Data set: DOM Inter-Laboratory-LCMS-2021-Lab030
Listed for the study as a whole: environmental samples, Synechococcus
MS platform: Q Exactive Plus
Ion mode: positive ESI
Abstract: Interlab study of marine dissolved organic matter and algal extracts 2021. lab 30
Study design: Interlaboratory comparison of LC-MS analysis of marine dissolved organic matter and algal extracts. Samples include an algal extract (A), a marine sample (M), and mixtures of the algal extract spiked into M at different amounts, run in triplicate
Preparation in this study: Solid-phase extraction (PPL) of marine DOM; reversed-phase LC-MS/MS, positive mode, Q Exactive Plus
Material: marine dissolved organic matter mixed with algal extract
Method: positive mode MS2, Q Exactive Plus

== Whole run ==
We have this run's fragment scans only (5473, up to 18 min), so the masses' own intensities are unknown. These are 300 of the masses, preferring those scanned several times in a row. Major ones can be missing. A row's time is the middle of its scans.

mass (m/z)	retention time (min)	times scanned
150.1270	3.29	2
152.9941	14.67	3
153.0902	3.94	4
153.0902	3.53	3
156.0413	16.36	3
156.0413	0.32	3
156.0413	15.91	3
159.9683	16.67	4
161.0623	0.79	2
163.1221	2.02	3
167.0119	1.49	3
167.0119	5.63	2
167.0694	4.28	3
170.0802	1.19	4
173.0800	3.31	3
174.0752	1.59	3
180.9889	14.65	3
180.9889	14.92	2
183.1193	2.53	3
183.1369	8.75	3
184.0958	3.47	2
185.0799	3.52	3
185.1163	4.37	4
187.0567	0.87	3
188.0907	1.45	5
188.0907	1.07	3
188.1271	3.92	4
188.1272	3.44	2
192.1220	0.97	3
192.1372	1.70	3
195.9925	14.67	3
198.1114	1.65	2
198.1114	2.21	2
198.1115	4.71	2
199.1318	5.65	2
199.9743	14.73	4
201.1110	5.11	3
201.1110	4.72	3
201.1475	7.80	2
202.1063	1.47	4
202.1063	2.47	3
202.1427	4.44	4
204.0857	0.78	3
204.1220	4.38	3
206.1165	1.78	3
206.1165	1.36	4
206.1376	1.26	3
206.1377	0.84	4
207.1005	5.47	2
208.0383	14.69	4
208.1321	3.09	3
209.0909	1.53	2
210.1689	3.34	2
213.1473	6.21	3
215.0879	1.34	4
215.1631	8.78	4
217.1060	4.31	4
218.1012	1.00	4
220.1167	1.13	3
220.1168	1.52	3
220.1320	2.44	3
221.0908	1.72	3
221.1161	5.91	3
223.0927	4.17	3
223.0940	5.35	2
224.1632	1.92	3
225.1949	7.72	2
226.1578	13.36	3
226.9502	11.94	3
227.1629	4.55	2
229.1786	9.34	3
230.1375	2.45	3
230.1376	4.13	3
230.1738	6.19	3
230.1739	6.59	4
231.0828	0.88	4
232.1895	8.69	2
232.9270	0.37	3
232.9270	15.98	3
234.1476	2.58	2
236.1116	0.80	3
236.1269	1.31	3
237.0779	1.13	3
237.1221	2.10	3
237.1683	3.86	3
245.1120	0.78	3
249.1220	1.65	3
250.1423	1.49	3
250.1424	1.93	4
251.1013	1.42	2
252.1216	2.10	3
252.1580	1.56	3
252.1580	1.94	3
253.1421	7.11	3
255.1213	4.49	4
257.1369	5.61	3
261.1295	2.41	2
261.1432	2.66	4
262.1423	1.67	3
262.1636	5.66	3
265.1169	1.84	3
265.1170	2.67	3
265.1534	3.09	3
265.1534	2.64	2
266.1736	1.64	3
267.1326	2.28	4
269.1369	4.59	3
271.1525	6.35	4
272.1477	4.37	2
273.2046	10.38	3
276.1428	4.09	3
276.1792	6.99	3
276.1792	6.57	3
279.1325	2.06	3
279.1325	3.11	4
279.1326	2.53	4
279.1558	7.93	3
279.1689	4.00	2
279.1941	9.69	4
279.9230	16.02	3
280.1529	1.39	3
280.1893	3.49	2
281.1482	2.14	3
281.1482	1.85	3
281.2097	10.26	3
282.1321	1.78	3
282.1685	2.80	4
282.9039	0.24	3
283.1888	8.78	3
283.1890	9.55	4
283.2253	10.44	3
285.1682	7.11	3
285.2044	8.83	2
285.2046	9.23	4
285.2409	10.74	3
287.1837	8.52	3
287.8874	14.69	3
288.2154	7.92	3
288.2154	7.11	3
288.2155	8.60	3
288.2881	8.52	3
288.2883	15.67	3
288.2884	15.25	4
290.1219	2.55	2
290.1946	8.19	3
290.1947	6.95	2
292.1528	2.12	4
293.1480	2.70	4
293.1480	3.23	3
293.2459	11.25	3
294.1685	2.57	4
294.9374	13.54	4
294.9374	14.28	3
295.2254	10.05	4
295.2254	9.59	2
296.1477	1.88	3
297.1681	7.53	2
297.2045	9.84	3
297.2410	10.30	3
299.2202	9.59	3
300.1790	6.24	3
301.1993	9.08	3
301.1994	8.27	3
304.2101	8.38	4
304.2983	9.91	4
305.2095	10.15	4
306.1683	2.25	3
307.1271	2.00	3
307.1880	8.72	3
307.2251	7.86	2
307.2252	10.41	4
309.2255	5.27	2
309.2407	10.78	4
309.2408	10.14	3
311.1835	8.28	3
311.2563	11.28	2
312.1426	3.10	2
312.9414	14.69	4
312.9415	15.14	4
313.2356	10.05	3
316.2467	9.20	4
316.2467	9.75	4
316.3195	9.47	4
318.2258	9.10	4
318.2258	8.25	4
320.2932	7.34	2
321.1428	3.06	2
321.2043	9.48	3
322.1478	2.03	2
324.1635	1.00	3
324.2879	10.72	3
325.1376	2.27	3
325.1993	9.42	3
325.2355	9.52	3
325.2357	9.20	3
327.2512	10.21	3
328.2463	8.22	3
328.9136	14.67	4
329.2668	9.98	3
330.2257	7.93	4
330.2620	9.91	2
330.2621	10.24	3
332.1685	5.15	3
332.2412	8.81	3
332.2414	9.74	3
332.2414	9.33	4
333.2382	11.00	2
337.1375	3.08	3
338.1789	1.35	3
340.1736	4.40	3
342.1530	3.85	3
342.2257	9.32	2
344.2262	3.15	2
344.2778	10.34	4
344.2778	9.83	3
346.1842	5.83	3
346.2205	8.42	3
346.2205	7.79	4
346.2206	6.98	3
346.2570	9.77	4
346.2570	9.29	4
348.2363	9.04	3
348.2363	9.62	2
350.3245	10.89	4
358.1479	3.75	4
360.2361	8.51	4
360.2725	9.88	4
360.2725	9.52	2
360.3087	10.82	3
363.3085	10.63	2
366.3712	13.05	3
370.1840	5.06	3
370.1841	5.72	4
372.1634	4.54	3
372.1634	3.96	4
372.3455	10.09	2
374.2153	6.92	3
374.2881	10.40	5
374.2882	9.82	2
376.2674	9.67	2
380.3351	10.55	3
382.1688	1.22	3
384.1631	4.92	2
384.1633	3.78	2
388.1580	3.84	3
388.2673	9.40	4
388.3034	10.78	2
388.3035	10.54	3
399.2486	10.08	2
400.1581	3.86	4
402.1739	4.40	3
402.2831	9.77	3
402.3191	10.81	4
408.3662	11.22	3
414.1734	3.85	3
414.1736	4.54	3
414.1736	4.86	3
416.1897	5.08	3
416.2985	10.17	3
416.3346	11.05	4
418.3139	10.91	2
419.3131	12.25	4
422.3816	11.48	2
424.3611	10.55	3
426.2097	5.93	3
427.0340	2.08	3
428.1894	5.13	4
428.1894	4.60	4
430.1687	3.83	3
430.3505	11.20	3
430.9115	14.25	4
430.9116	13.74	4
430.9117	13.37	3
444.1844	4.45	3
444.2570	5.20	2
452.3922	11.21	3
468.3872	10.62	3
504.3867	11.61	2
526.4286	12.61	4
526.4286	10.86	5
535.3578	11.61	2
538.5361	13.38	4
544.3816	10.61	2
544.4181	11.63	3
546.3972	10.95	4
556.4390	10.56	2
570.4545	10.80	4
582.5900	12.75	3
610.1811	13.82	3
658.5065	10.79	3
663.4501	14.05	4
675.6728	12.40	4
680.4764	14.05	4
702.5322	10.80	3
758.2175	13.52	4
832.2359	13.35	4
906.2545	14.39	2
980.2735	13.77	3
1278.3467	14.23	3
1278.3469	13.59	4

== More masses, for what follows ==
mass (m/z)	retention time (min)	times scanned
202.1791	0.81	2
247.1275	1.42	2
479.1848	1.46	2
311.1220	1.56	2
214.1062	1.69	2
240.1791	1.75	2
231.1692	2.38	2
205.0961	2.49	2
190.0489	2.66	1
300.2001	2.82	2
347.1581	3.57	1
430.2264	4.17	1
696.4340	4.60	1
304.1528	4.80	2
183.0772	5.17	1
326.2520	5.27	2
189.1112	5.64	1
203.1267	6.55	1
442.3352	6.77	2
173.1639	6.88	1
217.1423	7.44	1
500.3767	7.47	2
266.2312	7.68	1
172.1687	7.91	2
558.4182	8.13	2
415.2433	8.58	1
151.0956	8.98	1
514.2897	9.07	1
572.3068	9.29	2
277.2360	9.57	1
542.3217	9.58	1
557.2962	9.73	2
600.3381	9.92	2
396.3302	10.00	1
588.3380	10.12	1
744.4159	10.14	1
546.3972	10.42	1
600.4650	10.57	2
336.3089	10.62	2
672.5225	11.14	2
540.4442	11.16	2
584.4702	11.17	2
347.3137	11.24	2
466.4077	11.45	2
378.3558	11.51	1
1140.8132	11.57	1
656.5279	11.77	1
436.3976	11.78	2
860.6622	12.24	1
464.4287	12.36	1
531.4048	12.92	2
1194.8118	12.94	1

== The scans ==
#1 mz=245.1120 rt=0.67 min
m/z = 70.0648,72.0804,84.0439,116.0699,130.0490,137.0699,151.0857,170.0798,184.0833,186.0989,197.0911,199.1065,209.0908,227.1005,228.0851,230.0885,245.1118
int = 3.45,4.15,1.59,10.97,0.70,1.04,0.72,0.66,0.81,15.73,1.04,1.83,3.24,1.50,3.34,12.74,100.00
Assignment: [M+H]+ of C10H16N2O5, probably palythine, COC1C(=N)CC(O)(CO)CC1=NCC(=O)O. Class: Carboxylic acids and derivatives.
Ranked candidates for C10H16N2O5 [M+H]+: palythine, COC1C(=N)CC(O)(CO)CC1=NCC(=O)O: 0.84 | other: 0.16

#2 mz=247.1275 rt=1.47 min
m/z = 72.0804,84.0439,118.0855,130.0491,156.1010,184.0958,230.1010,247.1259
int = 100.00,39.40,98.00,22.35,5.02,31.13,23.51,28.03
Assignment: Assigned ions: 118.0855 C5H12NO2+, 84.0439 C4H6NO+, 72.0804 C4H10N+. [M+H]+ of C10H18N2O5, probably gamma-glutamylvaline, CC(C)C(NC(=O)CCC(N)C(=O)O)C(=O)O.
Ranked candidates for C10H18N2O5 [M+H]+: gamma-glutamylvaline, CC(C)C(NC(=O)CCC(N)C(=O)O)C(=O)O: 0.71 | 2-amino-5-[[(1S)-1-carboxybutyl]amino]-5-oxopentanoic acid, CCCC(NC(=O)CCC(N)C(=O)O)C(=O)O: 0.04 | other: 0.25

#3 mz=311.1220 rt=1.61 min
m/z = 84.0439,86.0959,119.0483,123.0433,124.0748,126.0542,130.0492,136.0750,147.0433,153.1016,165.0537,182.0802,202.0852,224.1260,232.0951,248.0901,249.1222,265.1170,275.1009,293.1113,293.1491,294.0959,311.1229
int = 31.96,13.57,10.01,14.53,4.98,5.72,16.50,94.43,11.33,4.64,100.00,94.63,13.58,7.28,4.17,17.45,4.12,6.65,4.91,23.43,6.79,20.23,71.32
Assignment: Neutral losses: C5H7NO3 (pyroglutamic acid) to 182.0802. Marker ions: 136.0750 tyrosine immonium. [M+H]+, C14H18N2O6, NC(CCC(=O)NC(Cc1ccc(O)cc1)C(=O)O)C(=O)O, Glutamyltyrosine [level 2]

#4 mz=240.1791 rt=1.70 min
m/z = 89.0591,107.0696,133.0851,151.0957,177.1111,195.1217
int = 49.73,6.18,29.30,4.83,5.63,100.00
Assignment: Peaks explained: 195.1217 C8H19O5+, 89.0591 C4H9O2+. [M+NH4]+ of C10H22O5, probably 3,6,9,12-Tetraoxatetradecan-1-ol, CCOCCOCCOCCOCCO.
Ranked candidates for C10H22O5 [M+NH4]+: 3,6,9,12-Tetraoxatetradecan-1-ol, CCOCCOCCOCCOCCO: 0.73 | other: 0.27

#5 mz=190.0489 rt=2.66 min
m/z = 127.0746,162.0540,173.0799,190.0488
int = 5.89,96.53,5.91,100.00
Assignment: [M+H]+ of C10H7NO3; best candidate, uncertain: Kynurenic acid, O=C(O)c1cc(=O)c2ccccc2[nH]1.
Ranked candidates for C10H7NO3 [M+H]+: Kynurenic acid, O=C(O)c1cc(=O)c2ccccc2[nH]1: 0.62 | 8-hydroxy-2-quinolinecarboxylic acid, O=C(O)c1ccc2cccc(O)c2n1: 0.06 | other: 0.32

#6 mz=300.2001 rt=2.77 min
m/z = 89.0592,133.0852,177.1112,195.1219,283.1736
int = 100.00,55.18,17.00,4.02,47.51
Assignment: Assigned product ions: 283.1736 C12H27O7+, 195.1219 C8H19O5+, 133.0852 C6H13O3+, 89.0592 C4H9O2+. Best structure, with high confidence: Hexaethylene glycol, OCCOCCOCCOCCOCCOCCO (C12H26O7, [M+NH4]+). Class: Organooxygen compounds.
Ranked candidates for C12H26O7 [M+NH4]+: Hexaethylene glycol, OCCOCCOCCOCCOCCOCCO: 0.95 | other: 0.05

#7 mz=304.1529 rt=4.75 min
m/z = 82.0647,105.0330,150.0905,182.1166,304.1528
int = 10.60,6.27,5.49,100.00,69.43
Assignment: The precursor loses C7H6O2 (benzoic acid) to 182.1166. Marker ions: 105.0330 benzoyl. Cocaine, C17H21NO4, [M+H]+, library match (level 2). SMILES COC(=O)C1C(OC(=O)c2ccccc2)CC2CCC1N2C

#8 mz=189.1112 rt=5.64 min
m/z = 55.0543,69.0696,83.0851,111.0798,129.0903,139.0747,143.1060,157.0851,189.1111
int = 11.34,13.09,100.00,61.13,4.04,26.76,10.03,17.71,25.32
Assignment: Assigned product ions: 111.0798 C7H11O+, 83.0851 C6H11+. [M+H]+ of C9H16O4; a weak lead is Suberic acid monomethyl ester, COC(=O)CCCCCCC(=O)O or something close to it.
Ranked candidates for C9H16O4 [M+H]+: Suberic acid monomethyl ester, COC(=O)CCCCCCC(=O)O: 0.35 | Azelaic acid, O=C(O)CCCCCCCC(=O)O: 0.10 | other: 0.55

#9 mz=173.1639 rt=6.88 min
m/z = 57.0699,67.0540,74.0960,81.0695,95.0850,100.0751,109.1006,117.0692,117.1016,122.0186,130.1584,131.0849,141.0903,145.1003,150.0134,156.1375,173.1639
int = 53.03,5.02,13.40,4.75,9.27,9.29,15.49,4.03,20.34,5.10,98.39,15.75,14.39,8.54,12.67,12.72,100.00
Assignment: [M+H]+ of C9H20N2O; a weak lead is 1,1-dibutylurea, CCCCN(CCCC)C(N)=O or something close to it. Class: Organic carbonic acids and derivatives.
Ranked candidates for C9H20N2O [M+H]+: 1,1-dibutylurea, CCCCN(CCCC)C(N)=O: 0.38 | other: 0.62

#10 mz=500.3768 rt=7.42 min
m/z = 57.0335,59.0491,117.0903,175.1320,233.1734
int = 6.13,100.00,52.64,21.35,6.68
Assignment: Assigned ions: 233.1734 C12H25O4+, 175.1320 C9H19O3+, 117.0903 C6H13O2+, 59.0491 C3H7O+, 57.0335 C3H5O+. [M+NH4]+ of C24H50O9, probably PPG (8), CC(O)COC(C)COC(C)COC(C)COC(C)COC(C)COC(C)COC(C)CO.
Ranked candidates for C24H50O9 [M+NH4]+: PPG (8), CC(O)COC(C)COC(C)COC(C)COC(C)COC(C)COC(C)COC(C)CO: 0.72 | CC(O)COC(C)COC(C)COC(C)COCC(C)OCC(C)OCC(C)OCC(C)O: 0.06 | other: 0.22

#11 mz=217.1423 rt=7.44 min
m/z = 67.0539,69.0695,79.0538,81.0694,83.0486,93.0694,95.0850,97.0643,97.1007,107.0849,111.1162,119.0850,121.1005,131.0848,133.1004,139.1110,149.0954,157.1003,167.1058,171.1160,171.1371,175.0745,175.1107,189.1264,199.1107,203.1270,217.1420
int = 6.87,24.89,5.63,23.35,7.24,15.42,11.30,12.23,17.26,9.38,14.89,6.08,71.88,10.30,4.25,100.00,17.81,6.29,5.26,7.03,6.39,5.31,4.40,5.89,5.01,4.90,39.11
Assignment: Peaks explained: 139.1110 C9H15O+, 121.1005 C9H13+. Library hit: 10-Methoxy-10-oxodecanoic acid; C11H20O4; [M+H]+; C(CCCCCCCC(=O)OC)C(=O)O. In shorthand, FA 10:1;O2 methyl ester.

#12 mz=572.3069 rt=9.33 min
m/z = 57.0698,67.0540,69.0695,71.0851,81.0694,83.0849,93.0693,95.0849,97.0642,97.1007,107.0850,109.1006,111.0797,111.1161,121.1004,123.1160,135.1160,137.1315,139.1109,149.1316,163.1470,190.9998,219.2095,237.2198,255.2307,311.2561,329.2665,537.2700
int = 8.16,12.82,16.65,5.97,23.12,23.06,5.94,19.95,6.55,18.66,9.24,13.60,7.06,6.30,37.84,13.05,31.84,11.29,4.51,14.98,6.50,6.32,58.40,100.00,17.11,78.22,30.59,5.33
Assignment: Fragment formulas: 311.2561 C19H35O3+, 237.2198 C16H29O+. Probably SQMG 16:1, C25H46O11S, as [M+NH4]+.

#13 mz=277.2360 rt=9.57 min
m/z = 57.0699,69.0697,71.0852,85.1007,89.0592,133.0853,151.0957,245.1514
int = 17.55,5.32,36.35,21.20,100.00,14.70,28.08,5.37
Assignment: Fragment formulas: 151.0957 C6H15O4+, 85.1007 C6H13+, 71.0852 C5H11+. [M+H]+ of C15H32O4; best candidate, uncertain: 2-[2-(2-nonoxyethoxy)ethoxy]ethanol, CCCCCCCCCOCCOCCOCCO.
Ranked candidates for C15H32O4 [M+H]+: 2-[2-(2-nonoxyethoxy)ethoxy]ethanol, CCCCCCCCCOCCOCCOCCO: 0.57 | other: 0.43

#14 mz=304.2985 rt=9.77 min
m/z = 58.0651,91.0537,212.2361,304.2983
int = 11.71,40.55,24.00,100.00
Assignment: Assigned ions: 212.2361 C14H30N+, 91.0537 C7H7+, 58.0651 C3H8N+. [M]+ of C21H38N: Benzododecinium, CCCCCCCCCCCC[N+](C)(C)Cc1ccccc1, or an isomer much like it.

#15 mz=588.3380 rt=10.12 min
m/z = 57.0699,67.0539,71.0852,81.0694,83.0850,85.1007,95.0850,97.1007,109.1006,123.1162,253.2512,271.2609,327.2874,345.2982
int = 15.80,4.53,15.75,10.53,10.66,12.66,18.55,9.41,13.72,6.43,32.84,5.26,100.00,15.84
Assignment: Fragments: 327.2874 C20H39O3+, 253.2512 C17H33O+. Tentatively the lipid SQMG 17:0 (C26H50O11S, [M+NH4]+).

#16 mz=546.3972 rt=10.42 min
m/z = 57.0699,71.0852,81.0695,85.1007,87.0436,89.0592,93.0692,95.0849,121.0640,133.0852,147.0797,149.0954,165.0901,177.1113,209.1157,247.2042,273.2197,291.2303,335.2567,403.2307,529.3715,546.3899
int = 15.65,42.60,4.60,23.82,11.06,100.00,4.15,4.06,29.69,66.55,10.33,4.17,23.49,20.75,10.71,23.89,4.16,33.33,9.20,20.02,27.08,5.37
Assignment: Fragments: 291.2303 C19H31O2+, 121.0640 C8H9O+, 71.0852 C5H11+. [M+NH4]+ of C29H52O8; a weak lead is CCCCCCCCCc1ccc(OCCOCCOCCOCCOCCOCCOCCO)cc1 or something close to it.
Ranked candidates for C29H52O8 [M+NH4]+: CCCCCCCCCc1ccc(OCCOCCOCCOCCOCCOCCOCCO)cc1: 0.22 | CCCCCCC(C)(C)c1ccc(OCCOCCOCCOCCOCCOCCOCCO)cc1: 0.18 | other: 0.60

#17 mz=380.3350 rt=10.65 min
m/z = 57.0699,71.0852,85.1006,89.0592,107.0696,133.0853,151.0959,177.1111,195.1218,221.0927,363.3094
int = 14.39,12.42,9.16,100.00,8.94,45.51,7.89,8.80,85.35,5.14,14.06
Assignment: Fragment formulas: 363.3094 C20H43O5+, 195.1218 C8H19O5+, 107.0696 C4H11O3+, 85.1006 C6H13+, 71.0852 C5H11+, 57.0699 C4H9+. [M+NH4]+ of C20H42O5; probably 3,6,9,12-Tetraoxatetracosan-1-ol, CCCCCCCCCCCCOCCOCCOCCOCCO or a near isomer.

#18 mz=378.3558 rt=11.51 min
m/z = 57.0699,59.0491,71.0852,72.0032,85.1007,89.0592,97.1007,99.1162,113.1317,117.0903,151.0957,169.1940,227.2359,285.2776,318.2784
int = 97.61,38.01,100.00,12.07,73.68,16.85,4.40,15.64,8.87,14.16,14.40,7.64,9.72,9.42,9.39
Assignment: Assigned product ions: 71.0852 C5H11+, 57.0699 C4H9+. [M+NH4]+ of C21H44O4; a weak lead is 1-[1-(1-dodecoxypropan-2-yloxy)propan-2-yloxy]propan-2-ol, CCCCCCCCCCCCOCC(C)OCC(C)OCC(C)O or something close to it.

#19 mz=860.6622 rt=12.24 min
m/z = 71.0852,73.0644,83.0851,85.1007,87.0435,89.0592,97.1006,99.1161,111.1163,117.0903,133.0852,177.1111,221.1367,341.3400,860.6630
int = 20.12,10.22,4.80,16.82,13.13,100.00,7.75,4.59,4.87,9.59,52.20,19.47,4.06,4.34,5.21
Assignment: Assigned ions: 133.0852 C6H13O3+, 89.0592 C4H9O2+, 71.0852 C5H11+. [M+NH4]+ of C44H90O14; a weak lead is CCCCCCCCCCCCCCCCCCOCCOCCOCCOCCOCCOCCOCCOCCOCCOCCOCCOCCOCCO or something close to it.

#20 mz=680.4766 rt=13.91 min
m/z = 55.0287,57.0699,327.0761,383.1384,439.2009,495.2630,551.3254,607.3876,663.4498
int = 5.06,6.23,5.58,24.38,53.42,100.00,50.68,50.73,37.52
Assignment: Assigned ions: 663.4498 C42H64O4P+, 607.3876 C38H56O4P+, 551.3254 C34H48O4P+, 495.2630 C30H40O4P+, 439.2009 C26H32O4P+, 383.1384 C22H24O4P+. [M+NH4]+ of C42H63O4P, probably Tris(2,4-di-tert-butylphenyl)phosphate, CC(C)(C)c1ccc(OP(=O)(Oc2ccc(C(C)(C)C)cc2C(C)(C)C)Oc2ccc(C(C)(C)C)cc2C(C)(C)C)c(C(C)(C)C)c1.
Ranked candidates for C42H63O4P [M+NH4]+: Tris(2,4-di-tert-butylphenyl)phosphate, CC(C)(C)c1ccc(OP(=O)(Oc2ccc(C(C)(C)C)cc2C(C)(C)C)Oc2ccc(C(C)(C)C)cc2C(C)(C)C)c(C(C)(C)C)c1: 0.84 | other: 0.16

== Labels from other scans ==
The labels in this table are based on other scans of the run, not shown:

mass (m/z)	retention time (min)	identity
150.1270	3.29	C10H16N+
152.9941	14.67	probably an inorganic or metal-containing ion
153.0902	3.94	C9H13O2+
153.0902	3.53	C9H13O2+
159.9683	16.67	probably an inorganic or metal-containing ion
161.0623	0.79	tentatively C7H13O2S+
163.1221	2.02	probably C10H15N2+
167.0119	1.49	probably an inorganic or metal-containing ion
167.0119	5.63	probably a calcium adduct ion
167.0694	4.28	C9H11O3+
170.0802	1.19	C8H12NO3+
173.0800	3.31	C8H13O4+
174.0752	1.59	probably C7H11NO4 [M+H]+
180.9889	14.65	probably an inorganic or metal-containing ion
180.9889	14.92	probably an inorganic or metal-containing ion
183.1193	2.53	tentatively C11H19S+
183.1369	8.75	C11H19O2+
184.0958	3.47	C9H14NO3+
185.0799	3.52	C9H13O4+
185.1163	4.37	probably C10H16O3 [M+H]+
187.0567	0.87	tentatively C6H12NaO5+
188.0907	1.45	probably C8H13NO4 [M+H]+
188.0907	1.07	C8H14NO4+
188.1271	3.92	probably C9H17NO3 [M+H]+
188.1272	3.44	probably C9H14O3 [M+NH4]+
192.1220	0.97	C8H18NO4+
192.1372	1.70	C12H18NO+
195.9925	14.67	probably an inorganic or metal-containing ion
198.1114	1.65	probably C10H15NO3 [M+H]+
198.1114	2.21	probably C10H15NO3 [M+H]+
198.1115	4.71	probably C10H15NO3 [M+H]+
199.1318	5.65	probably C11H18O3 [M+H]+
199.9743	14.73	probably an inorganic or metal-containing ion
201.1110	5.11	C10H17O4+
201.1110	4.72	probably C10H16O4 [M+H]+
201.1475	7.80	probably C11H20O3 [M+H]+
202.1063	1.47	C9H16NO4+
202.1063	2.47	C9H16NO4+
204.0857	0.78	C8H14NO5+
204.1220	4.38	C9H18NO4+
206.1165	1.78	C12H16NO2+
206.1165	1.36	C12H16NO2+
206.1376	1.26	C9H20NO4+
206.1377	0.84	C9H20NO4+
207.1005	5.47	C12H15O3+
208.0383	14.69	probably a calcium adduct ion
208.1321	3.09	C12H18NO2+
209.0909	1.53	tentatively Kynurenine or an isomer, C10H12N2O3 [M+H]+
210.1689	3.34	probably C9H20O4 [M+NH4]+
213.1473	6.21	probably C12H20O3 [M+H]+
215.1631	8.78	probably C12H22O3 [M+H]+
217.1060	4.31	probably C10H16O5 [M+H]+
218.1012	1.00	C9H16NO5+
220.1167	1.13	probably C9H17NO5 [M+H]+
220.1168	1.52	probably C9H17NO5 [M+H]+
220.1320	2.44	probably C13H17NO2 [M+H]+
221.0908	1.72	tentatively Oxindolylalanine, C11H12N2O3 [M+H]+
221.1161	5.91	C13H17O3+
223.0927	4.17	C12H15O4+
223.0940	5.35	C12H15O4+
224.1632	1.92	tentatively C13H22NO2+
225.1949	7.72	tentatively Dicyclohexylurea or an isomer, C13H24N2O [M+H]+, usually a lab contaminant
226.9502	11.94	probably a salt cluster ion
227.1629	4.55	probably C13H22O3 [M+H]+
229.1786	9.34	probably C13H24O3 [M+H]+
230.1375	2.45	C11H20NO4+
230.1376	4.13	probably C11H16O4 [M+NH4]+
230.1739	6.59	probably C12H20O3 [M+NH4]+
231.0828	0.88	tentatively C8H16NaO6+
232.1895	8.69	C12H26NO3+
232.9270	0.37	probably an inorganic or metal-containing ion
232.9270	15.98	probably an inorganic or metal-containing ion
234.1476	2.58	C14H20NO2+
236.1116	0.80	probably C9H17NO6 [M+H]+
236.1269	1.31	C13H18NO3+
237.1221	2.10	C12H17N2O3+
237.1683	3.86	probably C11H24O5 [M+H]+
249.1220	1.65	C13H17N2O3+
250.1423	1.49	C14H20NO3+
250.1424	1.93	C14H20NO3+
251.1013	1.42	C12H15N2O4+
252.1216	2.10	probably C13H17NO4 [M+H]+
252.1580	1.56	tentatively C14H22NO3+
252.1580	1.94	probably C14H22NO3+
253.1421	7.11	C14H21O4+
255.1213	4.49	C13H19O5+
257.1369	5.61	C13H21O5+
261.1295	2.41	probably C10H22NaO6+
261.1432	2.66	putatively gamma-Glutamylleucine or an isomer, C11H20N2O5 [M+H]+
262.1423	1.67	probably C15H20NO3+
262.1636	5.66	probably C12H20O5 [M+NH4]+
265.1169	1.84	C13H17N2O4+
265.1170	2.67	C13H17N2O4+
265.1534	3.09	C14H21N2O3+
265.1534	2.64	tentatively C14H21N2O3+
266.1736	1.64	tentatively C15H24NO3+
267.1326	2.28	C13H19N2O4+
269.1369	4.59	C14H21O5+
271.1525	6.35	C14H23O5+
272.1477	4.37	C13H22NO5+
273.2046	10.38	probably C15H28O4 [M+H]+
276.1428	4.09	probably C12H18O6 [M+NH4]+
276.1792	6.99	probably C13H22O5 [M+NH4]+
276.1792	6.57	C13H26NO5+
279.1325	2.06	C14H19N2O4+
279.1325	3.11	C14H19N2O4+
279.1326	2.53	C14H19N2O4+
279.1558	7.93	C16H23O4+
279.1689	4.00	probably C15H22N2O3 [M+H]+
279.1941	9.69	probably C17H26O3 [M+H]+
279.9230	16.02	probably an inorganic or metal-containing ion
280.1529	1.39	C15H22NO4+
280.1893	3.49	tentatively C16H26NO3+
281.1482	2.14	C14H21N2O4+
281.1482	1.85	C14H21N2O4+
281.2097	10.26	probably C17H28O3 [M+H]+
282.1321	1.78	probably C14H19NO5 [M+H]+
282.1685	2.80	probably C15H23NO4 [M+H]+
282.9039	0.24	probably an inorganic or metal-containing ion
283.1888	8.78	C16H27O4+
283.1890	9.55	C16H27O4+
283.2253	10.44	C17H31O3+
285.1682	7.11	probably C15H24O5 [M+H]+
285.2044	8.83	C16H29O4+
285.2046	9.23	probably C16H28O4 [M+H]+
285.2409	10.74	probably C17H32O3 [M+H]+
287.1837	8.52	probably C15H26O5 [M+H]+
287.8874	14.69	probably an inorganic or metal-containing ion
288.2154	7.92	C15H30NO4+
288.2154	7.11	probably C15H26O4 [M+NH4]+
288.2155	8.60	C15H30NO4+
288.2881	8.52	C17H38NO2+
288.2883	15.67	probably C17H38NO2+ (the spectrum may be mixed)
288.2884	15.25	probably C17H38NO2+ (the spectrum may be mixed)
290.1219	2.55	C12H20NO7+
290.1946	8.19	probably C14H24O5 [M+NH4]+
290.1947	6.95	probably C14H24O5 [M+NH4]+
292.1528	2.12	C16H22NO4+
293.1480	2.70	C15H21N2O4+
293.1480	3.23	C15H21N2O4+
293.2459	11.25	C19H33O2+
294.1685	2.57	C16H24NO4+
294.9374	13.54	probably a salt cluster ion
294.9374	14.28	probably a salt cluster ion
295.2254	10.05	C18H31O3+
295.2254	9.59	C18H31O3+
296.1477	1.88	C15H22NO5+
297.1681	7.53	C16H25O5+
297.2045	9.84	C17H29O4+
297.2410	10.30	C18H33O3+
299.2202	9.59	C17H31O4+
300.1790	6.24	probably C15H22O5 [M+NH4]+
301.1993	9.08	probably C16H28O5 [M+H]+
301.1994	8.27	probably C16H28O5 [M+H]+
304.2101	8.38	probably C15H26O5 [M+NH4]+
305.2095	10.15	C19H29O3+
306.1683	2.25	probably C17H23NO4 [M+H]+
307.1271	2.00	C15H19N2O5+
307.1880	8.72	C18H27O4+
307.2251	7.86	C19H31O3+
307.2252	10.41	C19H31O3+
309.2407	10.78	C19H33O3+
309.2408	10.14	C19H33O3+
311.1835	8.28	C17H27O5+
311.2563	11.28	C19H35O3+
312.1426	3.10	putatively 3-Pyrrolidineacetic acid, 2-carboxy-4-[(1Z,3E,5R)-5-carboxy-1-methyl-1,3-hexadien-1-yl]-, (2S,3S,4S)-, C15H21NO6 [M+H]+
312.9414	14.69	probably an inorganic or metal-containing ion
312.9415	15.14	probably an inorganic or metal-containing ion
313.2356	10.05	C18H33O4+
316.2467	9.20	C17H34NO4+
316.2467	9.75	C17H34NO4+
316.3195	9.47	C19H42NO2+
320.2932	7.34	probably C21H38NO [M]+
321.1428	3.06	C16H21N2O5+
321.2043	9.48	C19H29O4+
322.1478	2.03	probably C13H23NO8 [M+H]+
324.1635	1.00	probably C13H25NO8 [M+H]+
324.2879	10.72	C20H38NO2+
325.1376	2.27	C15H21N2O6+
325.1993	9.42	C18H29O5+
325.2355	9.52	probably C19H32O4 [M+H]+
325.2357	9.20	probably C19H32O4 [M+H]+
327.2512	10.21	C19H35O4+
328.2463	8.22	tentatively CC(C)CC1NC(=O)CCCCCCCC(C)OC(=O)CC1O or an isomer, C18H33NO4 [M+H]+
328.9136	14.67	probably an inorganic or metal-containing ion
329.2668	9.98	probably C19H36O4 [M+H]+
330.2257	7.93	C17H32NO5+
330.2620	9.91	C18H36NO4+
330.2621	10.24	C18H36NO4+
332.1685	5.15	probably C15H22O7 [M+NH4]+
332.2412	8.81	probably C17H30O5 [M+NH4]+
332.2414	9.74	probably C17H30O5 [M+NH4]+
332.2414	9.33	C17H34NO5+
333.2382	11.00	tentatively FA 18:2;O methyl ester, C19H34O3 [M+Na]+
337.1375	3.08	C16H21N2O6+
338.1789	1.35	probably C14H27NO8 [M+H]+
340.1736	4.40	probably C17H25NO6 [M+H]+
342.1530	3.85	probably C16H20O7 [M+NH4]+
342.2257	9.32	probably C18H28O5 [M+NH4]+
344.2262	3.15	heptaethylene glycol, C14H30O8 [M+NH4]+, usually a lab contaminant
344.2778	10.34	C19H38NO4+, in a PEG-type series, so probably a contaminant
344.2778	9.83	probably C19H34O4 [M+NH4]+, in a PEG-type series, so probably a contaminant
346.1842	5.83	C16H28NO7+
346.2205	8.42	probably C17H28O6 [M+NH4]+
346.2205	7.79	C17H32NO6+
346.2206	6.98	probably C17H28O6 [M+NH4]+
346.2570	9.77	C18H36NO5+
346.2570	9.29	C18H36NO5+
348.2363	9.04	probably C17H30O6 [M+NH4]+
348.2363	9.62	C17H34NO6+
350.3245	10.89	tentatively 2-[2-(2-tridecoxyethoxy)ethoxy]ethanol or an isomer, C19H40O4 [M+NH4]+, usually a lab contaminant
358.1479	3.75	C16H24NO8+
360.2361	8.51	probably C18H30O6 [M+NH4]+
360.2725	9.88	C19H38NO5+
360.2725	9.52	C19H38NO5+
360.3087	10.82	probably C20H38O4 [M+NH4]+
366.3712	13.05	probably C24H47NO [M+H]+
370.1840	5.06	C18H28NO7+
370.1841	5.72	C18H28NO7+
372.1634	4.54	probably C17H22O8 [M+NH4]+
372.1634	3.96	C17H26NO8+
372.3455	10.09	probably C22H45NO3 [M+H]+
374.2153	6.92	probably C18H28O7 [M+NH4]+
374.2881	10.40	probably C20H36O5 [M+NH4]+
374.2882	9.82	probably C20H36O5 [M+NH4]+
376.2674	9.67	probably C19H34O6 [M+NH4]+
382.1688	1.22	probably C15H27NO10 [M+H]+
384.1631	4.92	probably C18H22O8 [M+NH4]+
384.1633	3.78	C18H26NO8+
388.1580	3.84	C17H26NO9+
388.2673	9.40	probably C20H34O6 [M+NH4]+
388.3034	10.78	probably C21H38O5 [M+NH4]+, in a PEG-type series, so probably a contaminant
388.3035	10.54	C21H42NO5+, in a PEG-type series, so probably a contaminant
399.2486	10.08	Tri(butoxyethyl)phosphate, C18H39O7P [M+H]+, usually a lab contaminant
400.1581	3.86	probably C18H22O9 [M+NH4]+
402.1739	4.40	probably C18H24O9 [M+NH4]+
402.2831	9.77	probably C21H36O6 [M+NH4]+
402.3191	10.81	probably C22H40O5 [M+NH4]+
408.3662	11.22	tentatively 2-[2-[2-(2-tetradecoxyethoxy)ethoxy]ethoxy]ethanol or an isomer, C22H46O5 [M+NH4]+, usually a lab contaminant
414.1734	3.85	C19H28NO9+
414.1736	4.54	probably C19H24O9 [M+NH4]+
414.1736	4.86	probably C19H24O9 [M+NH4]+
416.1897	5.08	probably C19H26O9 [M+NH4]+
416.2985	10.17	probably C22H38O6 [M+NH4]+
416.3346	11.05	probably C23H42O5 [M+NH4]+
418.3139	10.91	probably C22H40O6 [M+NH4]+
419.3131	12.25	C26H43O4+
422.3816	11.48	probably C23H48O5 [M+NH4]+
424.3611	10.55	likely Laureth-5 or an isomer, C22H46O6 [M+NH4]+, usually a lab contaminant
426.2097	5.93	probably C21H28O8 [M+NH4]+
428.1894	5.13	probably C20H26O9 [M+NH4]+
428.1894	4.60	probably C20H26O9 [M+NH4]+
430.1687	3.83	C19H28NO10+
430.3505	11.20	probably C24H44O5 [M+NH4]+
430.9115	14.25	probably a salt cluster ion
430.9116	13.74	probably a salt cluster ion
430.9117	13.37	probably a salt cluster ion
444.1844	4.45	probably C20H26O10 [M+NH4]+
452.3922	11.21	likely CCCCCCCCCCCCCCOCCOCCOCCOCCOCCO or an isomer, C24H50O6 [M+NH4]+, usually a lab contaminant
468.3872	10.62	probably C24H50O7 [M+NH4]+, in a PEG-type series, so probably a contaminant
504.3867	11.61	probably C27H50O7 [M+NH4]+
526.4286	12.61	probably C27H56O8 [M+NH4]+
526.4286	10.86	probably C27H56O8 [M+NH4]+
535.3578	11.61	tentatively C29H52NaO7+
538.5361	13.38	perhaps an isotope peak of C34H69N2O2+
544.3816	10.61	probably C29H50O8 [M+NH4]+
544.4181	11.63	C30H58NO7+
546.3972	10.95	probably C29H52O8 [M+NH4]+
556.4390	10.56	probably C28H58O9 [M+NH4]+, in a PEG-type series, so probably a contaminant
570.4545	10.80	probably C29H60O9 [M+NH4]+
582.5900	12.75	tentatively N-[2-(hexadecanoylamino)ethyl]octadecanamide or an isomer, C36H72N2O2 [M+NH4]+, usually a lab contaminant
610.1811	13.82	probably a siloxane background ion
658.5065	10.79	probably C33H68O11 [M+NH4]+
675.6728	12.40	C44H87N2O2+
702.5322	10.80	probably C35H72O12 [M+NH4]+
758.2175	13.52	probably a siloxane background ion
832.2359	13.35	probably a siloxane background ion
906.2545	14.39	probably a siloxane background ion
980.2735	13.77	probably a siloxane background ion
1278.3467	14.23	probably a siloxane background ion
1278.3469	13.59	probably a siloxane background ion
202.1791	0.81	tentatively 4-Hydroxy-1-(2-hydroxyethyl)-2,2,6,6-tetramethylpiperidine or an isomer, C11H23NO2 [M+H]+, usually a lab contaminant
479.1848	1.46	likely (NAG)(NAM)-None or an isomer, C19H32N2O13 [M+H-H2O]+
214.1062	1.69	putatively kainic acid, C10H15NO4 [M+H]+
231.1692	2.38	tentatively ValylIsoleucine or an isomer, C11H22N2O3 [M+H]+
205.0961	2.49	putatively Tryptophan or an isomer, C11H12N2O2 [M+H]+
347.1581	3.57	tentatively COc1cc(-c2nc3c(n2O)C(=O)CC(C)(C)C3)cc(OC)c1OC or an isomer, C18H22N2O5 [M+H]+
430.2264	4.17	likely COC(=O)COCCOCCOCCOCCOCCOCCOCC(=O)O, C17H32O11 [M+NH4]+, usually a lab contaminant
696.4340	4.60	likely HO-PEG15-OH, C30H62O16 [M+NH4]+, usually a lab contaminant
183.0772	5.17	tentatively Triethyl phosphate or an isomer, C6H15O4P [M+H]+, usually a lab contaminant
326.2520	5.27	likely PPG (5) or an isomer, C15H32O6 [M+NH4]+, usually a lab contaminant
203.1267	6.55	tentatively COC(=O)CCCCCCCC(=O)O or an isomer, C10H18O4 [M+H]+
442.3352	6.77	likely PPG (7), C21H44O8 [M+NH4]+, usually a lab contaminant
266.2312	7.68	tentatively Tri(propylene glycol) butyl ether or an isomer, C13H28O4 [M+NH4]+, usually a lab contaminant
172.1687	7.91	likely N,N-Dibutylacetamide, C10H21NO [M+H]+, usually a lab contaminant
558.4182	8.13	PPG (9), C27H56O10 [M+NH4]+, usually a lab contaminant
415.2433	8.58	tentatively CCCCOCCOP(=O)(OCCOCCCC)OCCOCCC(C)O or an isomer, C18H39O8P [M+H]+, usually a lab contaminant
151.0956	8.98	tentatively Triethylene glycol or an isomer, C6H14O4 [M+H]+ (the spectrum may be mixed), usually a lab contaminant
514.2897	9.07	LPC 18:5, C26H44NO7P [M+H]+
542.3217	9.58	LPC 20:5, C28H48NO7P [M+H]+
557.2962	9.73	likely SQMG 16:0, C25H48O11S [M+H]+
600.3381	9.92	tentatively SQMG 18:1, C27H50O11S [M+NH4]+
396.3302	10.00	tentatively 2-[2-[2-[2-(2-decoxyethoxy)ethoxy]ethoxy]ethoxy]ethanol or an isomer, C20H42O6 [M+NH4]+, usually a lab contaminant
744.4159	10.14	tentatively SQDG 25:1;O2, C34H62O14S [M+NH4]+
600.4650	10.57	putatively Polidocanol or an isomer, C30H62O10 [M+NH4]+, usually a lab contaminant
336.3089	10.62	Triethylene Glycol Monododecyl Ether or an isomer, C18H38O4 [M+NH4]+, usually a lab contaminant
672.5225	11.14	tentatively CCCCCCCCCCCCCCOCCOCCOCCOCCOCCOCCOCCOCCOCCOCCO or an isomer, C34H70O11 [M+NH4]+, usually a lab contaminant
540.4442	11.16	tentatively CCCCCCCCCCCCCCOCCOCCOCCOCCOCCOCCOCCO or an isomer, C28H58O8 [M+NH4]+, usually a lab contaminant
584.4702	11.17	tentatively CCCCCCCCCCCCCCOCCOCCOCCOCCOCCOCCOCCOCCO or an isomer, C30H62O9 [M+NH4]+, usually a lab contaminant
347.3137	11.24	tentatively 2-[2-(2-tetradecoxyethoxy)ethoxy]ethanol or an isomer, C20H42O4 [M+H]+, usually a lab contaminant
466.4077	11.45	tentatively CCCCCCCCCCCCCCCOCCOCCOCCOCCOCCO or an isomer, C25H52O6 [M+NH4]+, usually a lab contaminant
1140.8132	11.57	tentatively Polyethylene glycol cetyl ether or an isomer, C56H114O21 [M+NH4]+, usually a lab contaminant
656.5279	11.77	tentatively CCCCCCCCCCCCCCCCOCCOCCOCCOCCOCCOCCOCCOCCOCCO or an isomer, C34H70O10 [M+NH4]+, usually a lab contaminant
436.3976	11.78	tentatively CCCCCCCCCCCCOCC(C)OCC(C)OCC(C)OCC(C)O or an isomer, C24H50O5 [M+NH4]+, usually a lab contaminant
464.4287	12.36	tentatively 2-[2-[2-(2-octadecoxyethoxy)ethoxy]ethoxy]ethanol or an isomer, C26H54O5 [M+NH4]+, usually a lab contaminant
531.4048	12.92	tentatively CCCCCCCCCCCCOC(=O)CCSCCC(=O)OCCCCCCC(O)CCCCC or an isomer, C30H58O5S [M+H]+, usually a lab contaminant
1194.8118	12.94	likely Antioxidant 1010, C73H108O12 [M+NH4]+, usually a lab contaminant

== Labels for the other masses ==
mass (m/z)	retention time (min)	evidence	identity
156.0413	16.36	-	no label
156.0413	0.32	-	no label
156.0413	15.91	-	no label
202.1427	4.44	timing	probably [M+NH4]+ of the molecule that gives 185.1163 (C10H16O3)
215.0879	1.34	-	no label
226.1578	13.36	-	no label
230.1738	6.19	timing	probably [M+NH4]+ of the molecule that gives 213.1473 (C12H20O3)
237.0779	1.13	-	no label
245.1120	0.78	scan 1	likely palythine, C10H16N2O5 [M+H]+
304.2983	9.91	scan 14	Benzododecinium or an isomer, C21H38N [M]+, usually a lab contaminant
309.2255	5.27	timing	probably [M+H]+ of the molecule that gives 326.2520 (likely PPG (5) or an isomer), usually a lab contaminant
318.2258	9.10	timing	probably [M+NH4]+ of the molecule that gives 301.1993 (C16H28O5)
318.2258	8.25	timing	probably [M+NH4]+ of the molecule that gives 301.1994 (C16H28O5)
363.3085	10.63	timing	probably [M+H]+ of the molecule that gives 380.3351 (likely 3,6,9,12-Tetraoxatetracosan-1-ol or an isomer), usually a lab contaminant
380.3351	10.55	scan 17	likely 3,6,9,12-Tetraoxatetracosan-1-ol or an isomer, C20H42O5 [M+NH4]+, usually a lab contaminant
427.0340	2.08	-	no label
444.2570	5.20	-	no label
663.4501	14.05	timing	probably [M+H]+ of the molecule that gives 680.4764 (likely Tris(2,4-di-tert-butylphenyl)phosphate), usually a lab contaminant
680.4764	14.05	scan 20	likely Tris(2,4-di-tert-butylphenyl)phosphate, C42H63O4P [M+NH4]+, usually a lab contaminant
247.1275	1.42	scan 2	likely gamma-glutamylvaline, C10H18N2O5 [M+H]+
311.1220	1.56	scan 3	putatively Glutamyltyrosine, C14H18N2O6 [M+H]+
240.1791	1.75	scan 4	likely 3,6,9,12-Tetraoxatetradecan-1-ol, C10H22O5 [M+NH4]+, usually a lab contaminant
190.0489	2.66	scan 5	tentatively Kynurenic acid, C10H7NO3 [M+H]+
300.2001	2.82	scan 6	Hexaethylene glycol, C12H26O7 [M+NH4]+, usually a lab contaminant
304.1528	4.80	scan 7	putatively Cocaine, C17H21NO4 [M+H]+
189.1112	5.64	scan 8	tentatively Suberic acid monomethyl ester or an isomer, C9H16O4 [M+H]+
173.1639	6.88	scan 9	tentatively 1,1-dibutylurea or an isomer, C9H20N2O [M+H]+
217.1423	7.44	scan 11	putatively 10-Methoxy-10-oxodecanoic acid, C11H20O4 [M+H]+, usually a lab contaminant
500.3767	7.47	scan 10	likely PPG (8), C24H50O9 [M+NH4]+, usually a lab contaminant
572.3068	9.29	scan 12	likely SQMG 16:1, C25H46O11S [M+NH4]+
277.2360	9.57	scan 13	tentatively 2-[2-(2-nonoxyethoxy)ethoxy]ethanol, C15H32O4 [M+H]+, usually a lab contaminant
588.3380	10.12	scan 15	tentatively SQMG 17:0, C26H50O11S [M+NH4]+
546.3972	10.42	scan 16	tentatively CCCCCCCCCc1ccc(OCCOCCOCCOCCOCCOCCOCCO)cc1 or an isomer, C29H52O8 [M+NH4]+, usually a lab contaminant
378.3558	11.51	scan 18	tentatively 1-[1-(1-dodecoxypropan-2-yloxy)propan-2-yloxy]propan-2-ol or an isomer, C21H44O4 [M+NH4]+, usually a lab contaminant
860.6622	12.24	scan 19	tentatively CCCCCCCCCCCCCCCCCCOCCOCCOCCOCCOCCOCCOCCOCCOCCOCCOCCOCCOCCO or an isomer, C44H90O14 [M+NH4]+, usually a lab contaminant

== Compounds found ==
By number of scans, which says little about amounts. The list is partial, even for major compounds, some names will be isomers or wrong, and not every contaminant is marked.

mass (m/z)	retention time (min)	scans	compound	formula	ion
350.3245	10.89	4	tentatively 2-[2-(2-tridecoxyethoxy)ethoxy]ethanol or an isomer, usually a lab contaminant	C19H40O4	[M+NH4]+
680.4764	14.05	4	likely Tris(2,4-di-tert-butylphenyl)phosphate, usually a lab contaminant	C42H63O4P	[M+NH4]+
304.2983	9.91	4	Benzododecinium or an isomer, usually a lab contaminant	C21H38N	[M]+
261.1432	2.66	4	putatively gamma-Glutamylleucine or an isomer	C11H20N2O5	[M+H]+
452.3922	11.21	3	likely CCCCCCCCCCCCCCOCCOCCOCCOCCOCCO or an isomer, usually a lab contaminant	C24H50O6	[M+NH4]+
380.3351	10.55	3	likely 3,6,9,12-Tetraoxatetracosan-1-ol or an isomer, usually a lab contaminant	C20H42O5	[M+NH4]+
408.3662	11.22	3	tentatively 2-[2-[2-(2-tetradecoxyethoxy)ethoxy]ethoxy]ethanol or an isomer, usually a lab contaminant	C22H46O5	[M+NH4]+
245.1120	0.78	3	likely palythine	C10H16N2O5	[M+H]+
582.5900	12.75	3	tentatively N-[2-(hexadecanoylamino)ethyl]octadecanamide or an isomer, usually a lab contaminant	C36H72N2O2	[M+NH4]+
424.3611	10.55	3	likely Laureth-5 or an isomer, usually a lab contaminant	C22H46O6	[M+NH4]+
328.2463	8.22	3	tentatively CC(C)CC1NC(=O)CCCCCCCC(C)OC(=O)CC1O or an isomer	C18H33NO4	[M+H]+
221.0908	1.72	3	tentatively Oxindolylalanine	C11H12N2O3	[M+H]+
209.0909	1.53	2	tentatively Kynurenine or an isomer	C10H12N2O3	[M+H]+
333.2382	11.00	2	tentatively FA 18:2;O methyl ester	C19H34O3	[M+Na]+
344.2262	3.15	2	heptaethylene glycol, usually a lab contaminant	C14H30O8	[M+NH4]+
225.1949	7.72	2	tentatively Dicyclohexylurea or an isomer, usually a lab contaminant	C13H24N2O	[M+H]+
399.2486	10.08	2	Tri(butoxyethyl)phosphate, usually a lab contaminant	C18H39O7P	[M+H]+
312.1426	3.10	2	putatively 3-Pyrrolidineacetic acid, 2-carboxy-4-[(1Z,3E,5R)-5-carboxy-1-methyl-1,3-hexadien-1-yl]-, (2S,3S,4S)-	C15H21NO6	[M+H]+
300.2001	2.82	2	Hexaethylene glycol, usually a lab contaminant	C12H26O7	[M+NH4]+
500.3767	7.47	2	likely PPG (8), usually a lab contaminant	C24H50O9	[M+NH4]+
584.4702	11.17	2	tentatively CCCCCCCCCCCCCCOCCOCCOCCOCCOCCOCCOCCOCCO or an isomer, usually a lab contaminant	C30H62O9	[M+NH4]+
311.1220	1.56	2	putatively Glutamyltyrosine	C14H18N2O6	[M+H]+
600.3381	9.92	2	tentatively SQMG 18:1	C27H50O11S	[M+NH4]+
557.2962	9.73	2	likely SQMG 16:0	C25H48O11S	[M+H]+
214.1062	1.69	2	putatively kainic acid	C10H15NO4	[M+H]+
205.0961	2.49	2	putatively Tryptophan or an isomer	C11H12N2O2	[M+H]+
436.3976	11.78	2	tentatively CCCCCCCCCCCCOCC(C)OCC(C)OCC(C)OCC(C)O or an isomer, usually a lab contaminant	C24H50O5	[M+NH4]+
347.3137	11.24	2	tentatively 2-[2-(2-tetradecoxyethoxy)ethoxy]ethanol or an isomer, usually a lab contaminant	C20H42O4	[M+H]+
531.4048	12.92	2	tentatively CCCCCCCCCCCCOC(=O)CCSCCC(=O)OCCCCCCC(O)CCCCC or an isomer, usually a lab contaminant	C30H58O5S	[M+H]+
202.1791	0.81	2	tentatively 4-Hydroxy-1-(2-hydroxyethyl)-2,2,6,6-tetramethylpiperidine or an isomer, usually a lab contaminant	C11H23NO2	[M+H]+
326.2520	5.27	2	likely PPG (5) or an isomer, usually a lab contaminant	C15H32O6	[M+NH4]+
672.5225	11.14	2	tentatively CCCCCCCCCCCCCCOCCOCCOCCOCCOCCOCCOCCOCCOCCOCCO or an isomer, usually a lab contaminant	C34H70O11	[M+NH4]+
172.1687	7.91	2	likely N,N-Dibutylacetamide, usually a lab contaminant	C10H21NO	[M+H]+
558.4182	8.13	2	PPG (9), usually a lab contaminant	C27H56O10	[M+NH4]+
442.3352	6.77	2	likely PPG (7), usually a lab contaminant	C21H44O8	[M+NH4]+
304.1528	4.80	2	putatively Cocaine	C17H21NO4	[M+H]+
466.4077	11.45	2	tentatively CCCCCCCCCCCCCCCOCCOCCOCCOCCOCCO or an isomer, usually a lab contaminant	C25H52O6	[M+NH4]+
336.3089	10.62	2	Triethylene Glycol Monododecyl Ether or an isomer, usually a lab contaminant	C18H38O4	[M+NH4]+
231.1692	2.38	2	tentatively ValylIsoleucine or an isomer	C11H22N2O3	[M+H]+
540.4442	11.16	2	tentatively CCCCCCCCCCCCCCOCCOCCOCCOCCOCCOCCOCCO or an isomer, usually a lab contaminant	C28H58O8	[M+NH4]+
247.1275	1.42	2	likely gamma-glutamylvaline	C10H18N2O5	[M+H]+
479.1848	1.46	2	likely (NAG)(NAM)-None or an isomer	C19H32N2O13	[M+H-H2O]+
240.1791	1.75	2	likely 3,6,9,12-Tetraoxatetradecan-1-ol, usually a lab contaminant	C10H22O5	[M+NH4]+
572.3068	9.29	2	likely SQMG 16:1	C25H46O11S	[M+NH4]+
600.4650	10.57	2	putatively Polidocanol or an isomer, usually a lab contaminant	C30H62O10	[M+NH4]+
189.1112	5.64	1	tentatively Suberic acid monomethyl ester or an isomer	C9H16O4	[M+H]+
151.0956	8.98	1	tentatively Triethylene glycol or an isomer (the spectrum may be mixed), usually a lab contaminant	C6H14O4	[M+H]+
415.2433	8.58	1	tentatively CCCCOCCOP(=O)(OCCOCCCC)OCCOCCC(C)O or an isomer, usually a lab contaminant	C18H39O8P	[M+H]+
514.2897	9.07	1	LPC 18:5	C26H44NO7P	[M+H]+
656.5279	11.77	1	tentatively CCCCCCCCCCCCCCCCOCCOCCOCCOCCOCCOCCOCCOCCOCCO or an isomer, usually a lab contaminant	C34H70O10	[M+NH4]+
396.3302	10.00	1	tentatively 2-[2-[2-[2-(2-decoxyethoxy)ethoxy]ethoxy]ethoxy]ethanol or an isomer, usually a lab contaminant	C20H42O6	[M+NH4]+
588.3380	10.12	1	tentatively SQMG 17:0	C26H50O11S	[M+NH4]+
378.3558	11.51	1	tentatively 1-[1-(1-dodecoxypropan-2-yloxy)propan-2-yloxy]propan-2-ol or an isomer, usually a lab contaminant	C21H44O4	[M+NH4]+
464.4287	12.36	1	tentatively 2-[2-[2-(2-octadecoxyethoxy)ethoxy]ethoxy]ethanol or an isomer, usually a lab contaminant	C26H54O5	[M+NH4]+
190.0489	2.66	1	tentatively Kynurenic acid	C10H7NO3	[M+H]+
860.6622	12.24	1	tentatively CCCCCCCCCCCCCCCCCCOCCOCCOCCOCCOCCOCCOCCOCCOCCOCCOCCOCCOCCO or an isomer, usually a lab contaminant	C44H90O14	[M+NH4]+
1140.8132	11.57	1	tentatively Polyethylene glycol cetyl ether or an isomer, usually a lab contaminant	C56H114O21	[M+NH4]+
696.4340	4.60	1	likely HO-PEG15-OH, usually a lab contaminant	C30H62O16	[M+NH4]+
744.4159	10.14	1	tentatively SQDG 25:1;O2	C34H62O14S	[M+NH4]+
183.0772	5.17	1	tentatively Triethyl phosphate or an isomer, usually a lab contaminant	C6H15O4P	[M+H]+
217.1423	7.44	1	putatively 10-Methoxy-10-oxodecanoic acid, usually a lab contaminant	C11H20O4	[M+H]+
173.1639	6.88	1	tentatively 1,1-dibutylurea or an isomer	C9H20N2O	[M+H]+
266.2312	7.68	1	tentatively Tri(propylene glycol) butyl ether or an isomer, usually a lab contaminant	C13H28O4	[M+NH4]+
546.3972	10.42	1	tentatively CCCCCCCCCc1ccc(OCCOCCOCCOCCOCCOCCOCCO)cc1 or an isomer, usually a lab contaminant	C29H52O8	[M+NH4]+
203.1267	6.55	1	tentatively COC(=O)CCCCCCCC(=O)O or an isomer	C10H18O4	[M+H]+
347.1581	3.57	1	tentatively COc1cc(-c2nc3c(n2O)C(=O)CC(C)(C)C3)cc(OC)c1OC or an isomer	C18H22N2O5	[M+H]+
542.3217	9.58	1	LPC 20:5	C28H48NO7P	[M+H]+
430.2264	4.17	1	likely COC(=O)COCCOCCOCCOCCOCCOCCOCC(=O)O, usually a lab contaminant	C17H32O11	[M+NH4]+
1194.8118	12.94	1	likely Antioxidant 1010, usually a lab contaminant	C73H108O12	[M+NH4]+
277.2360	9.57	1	tentatively 2-[2-(2-nonoxyethoxy)ethoxy]ethanol, usually a lab contaminant	C15H32O4	[M+H]+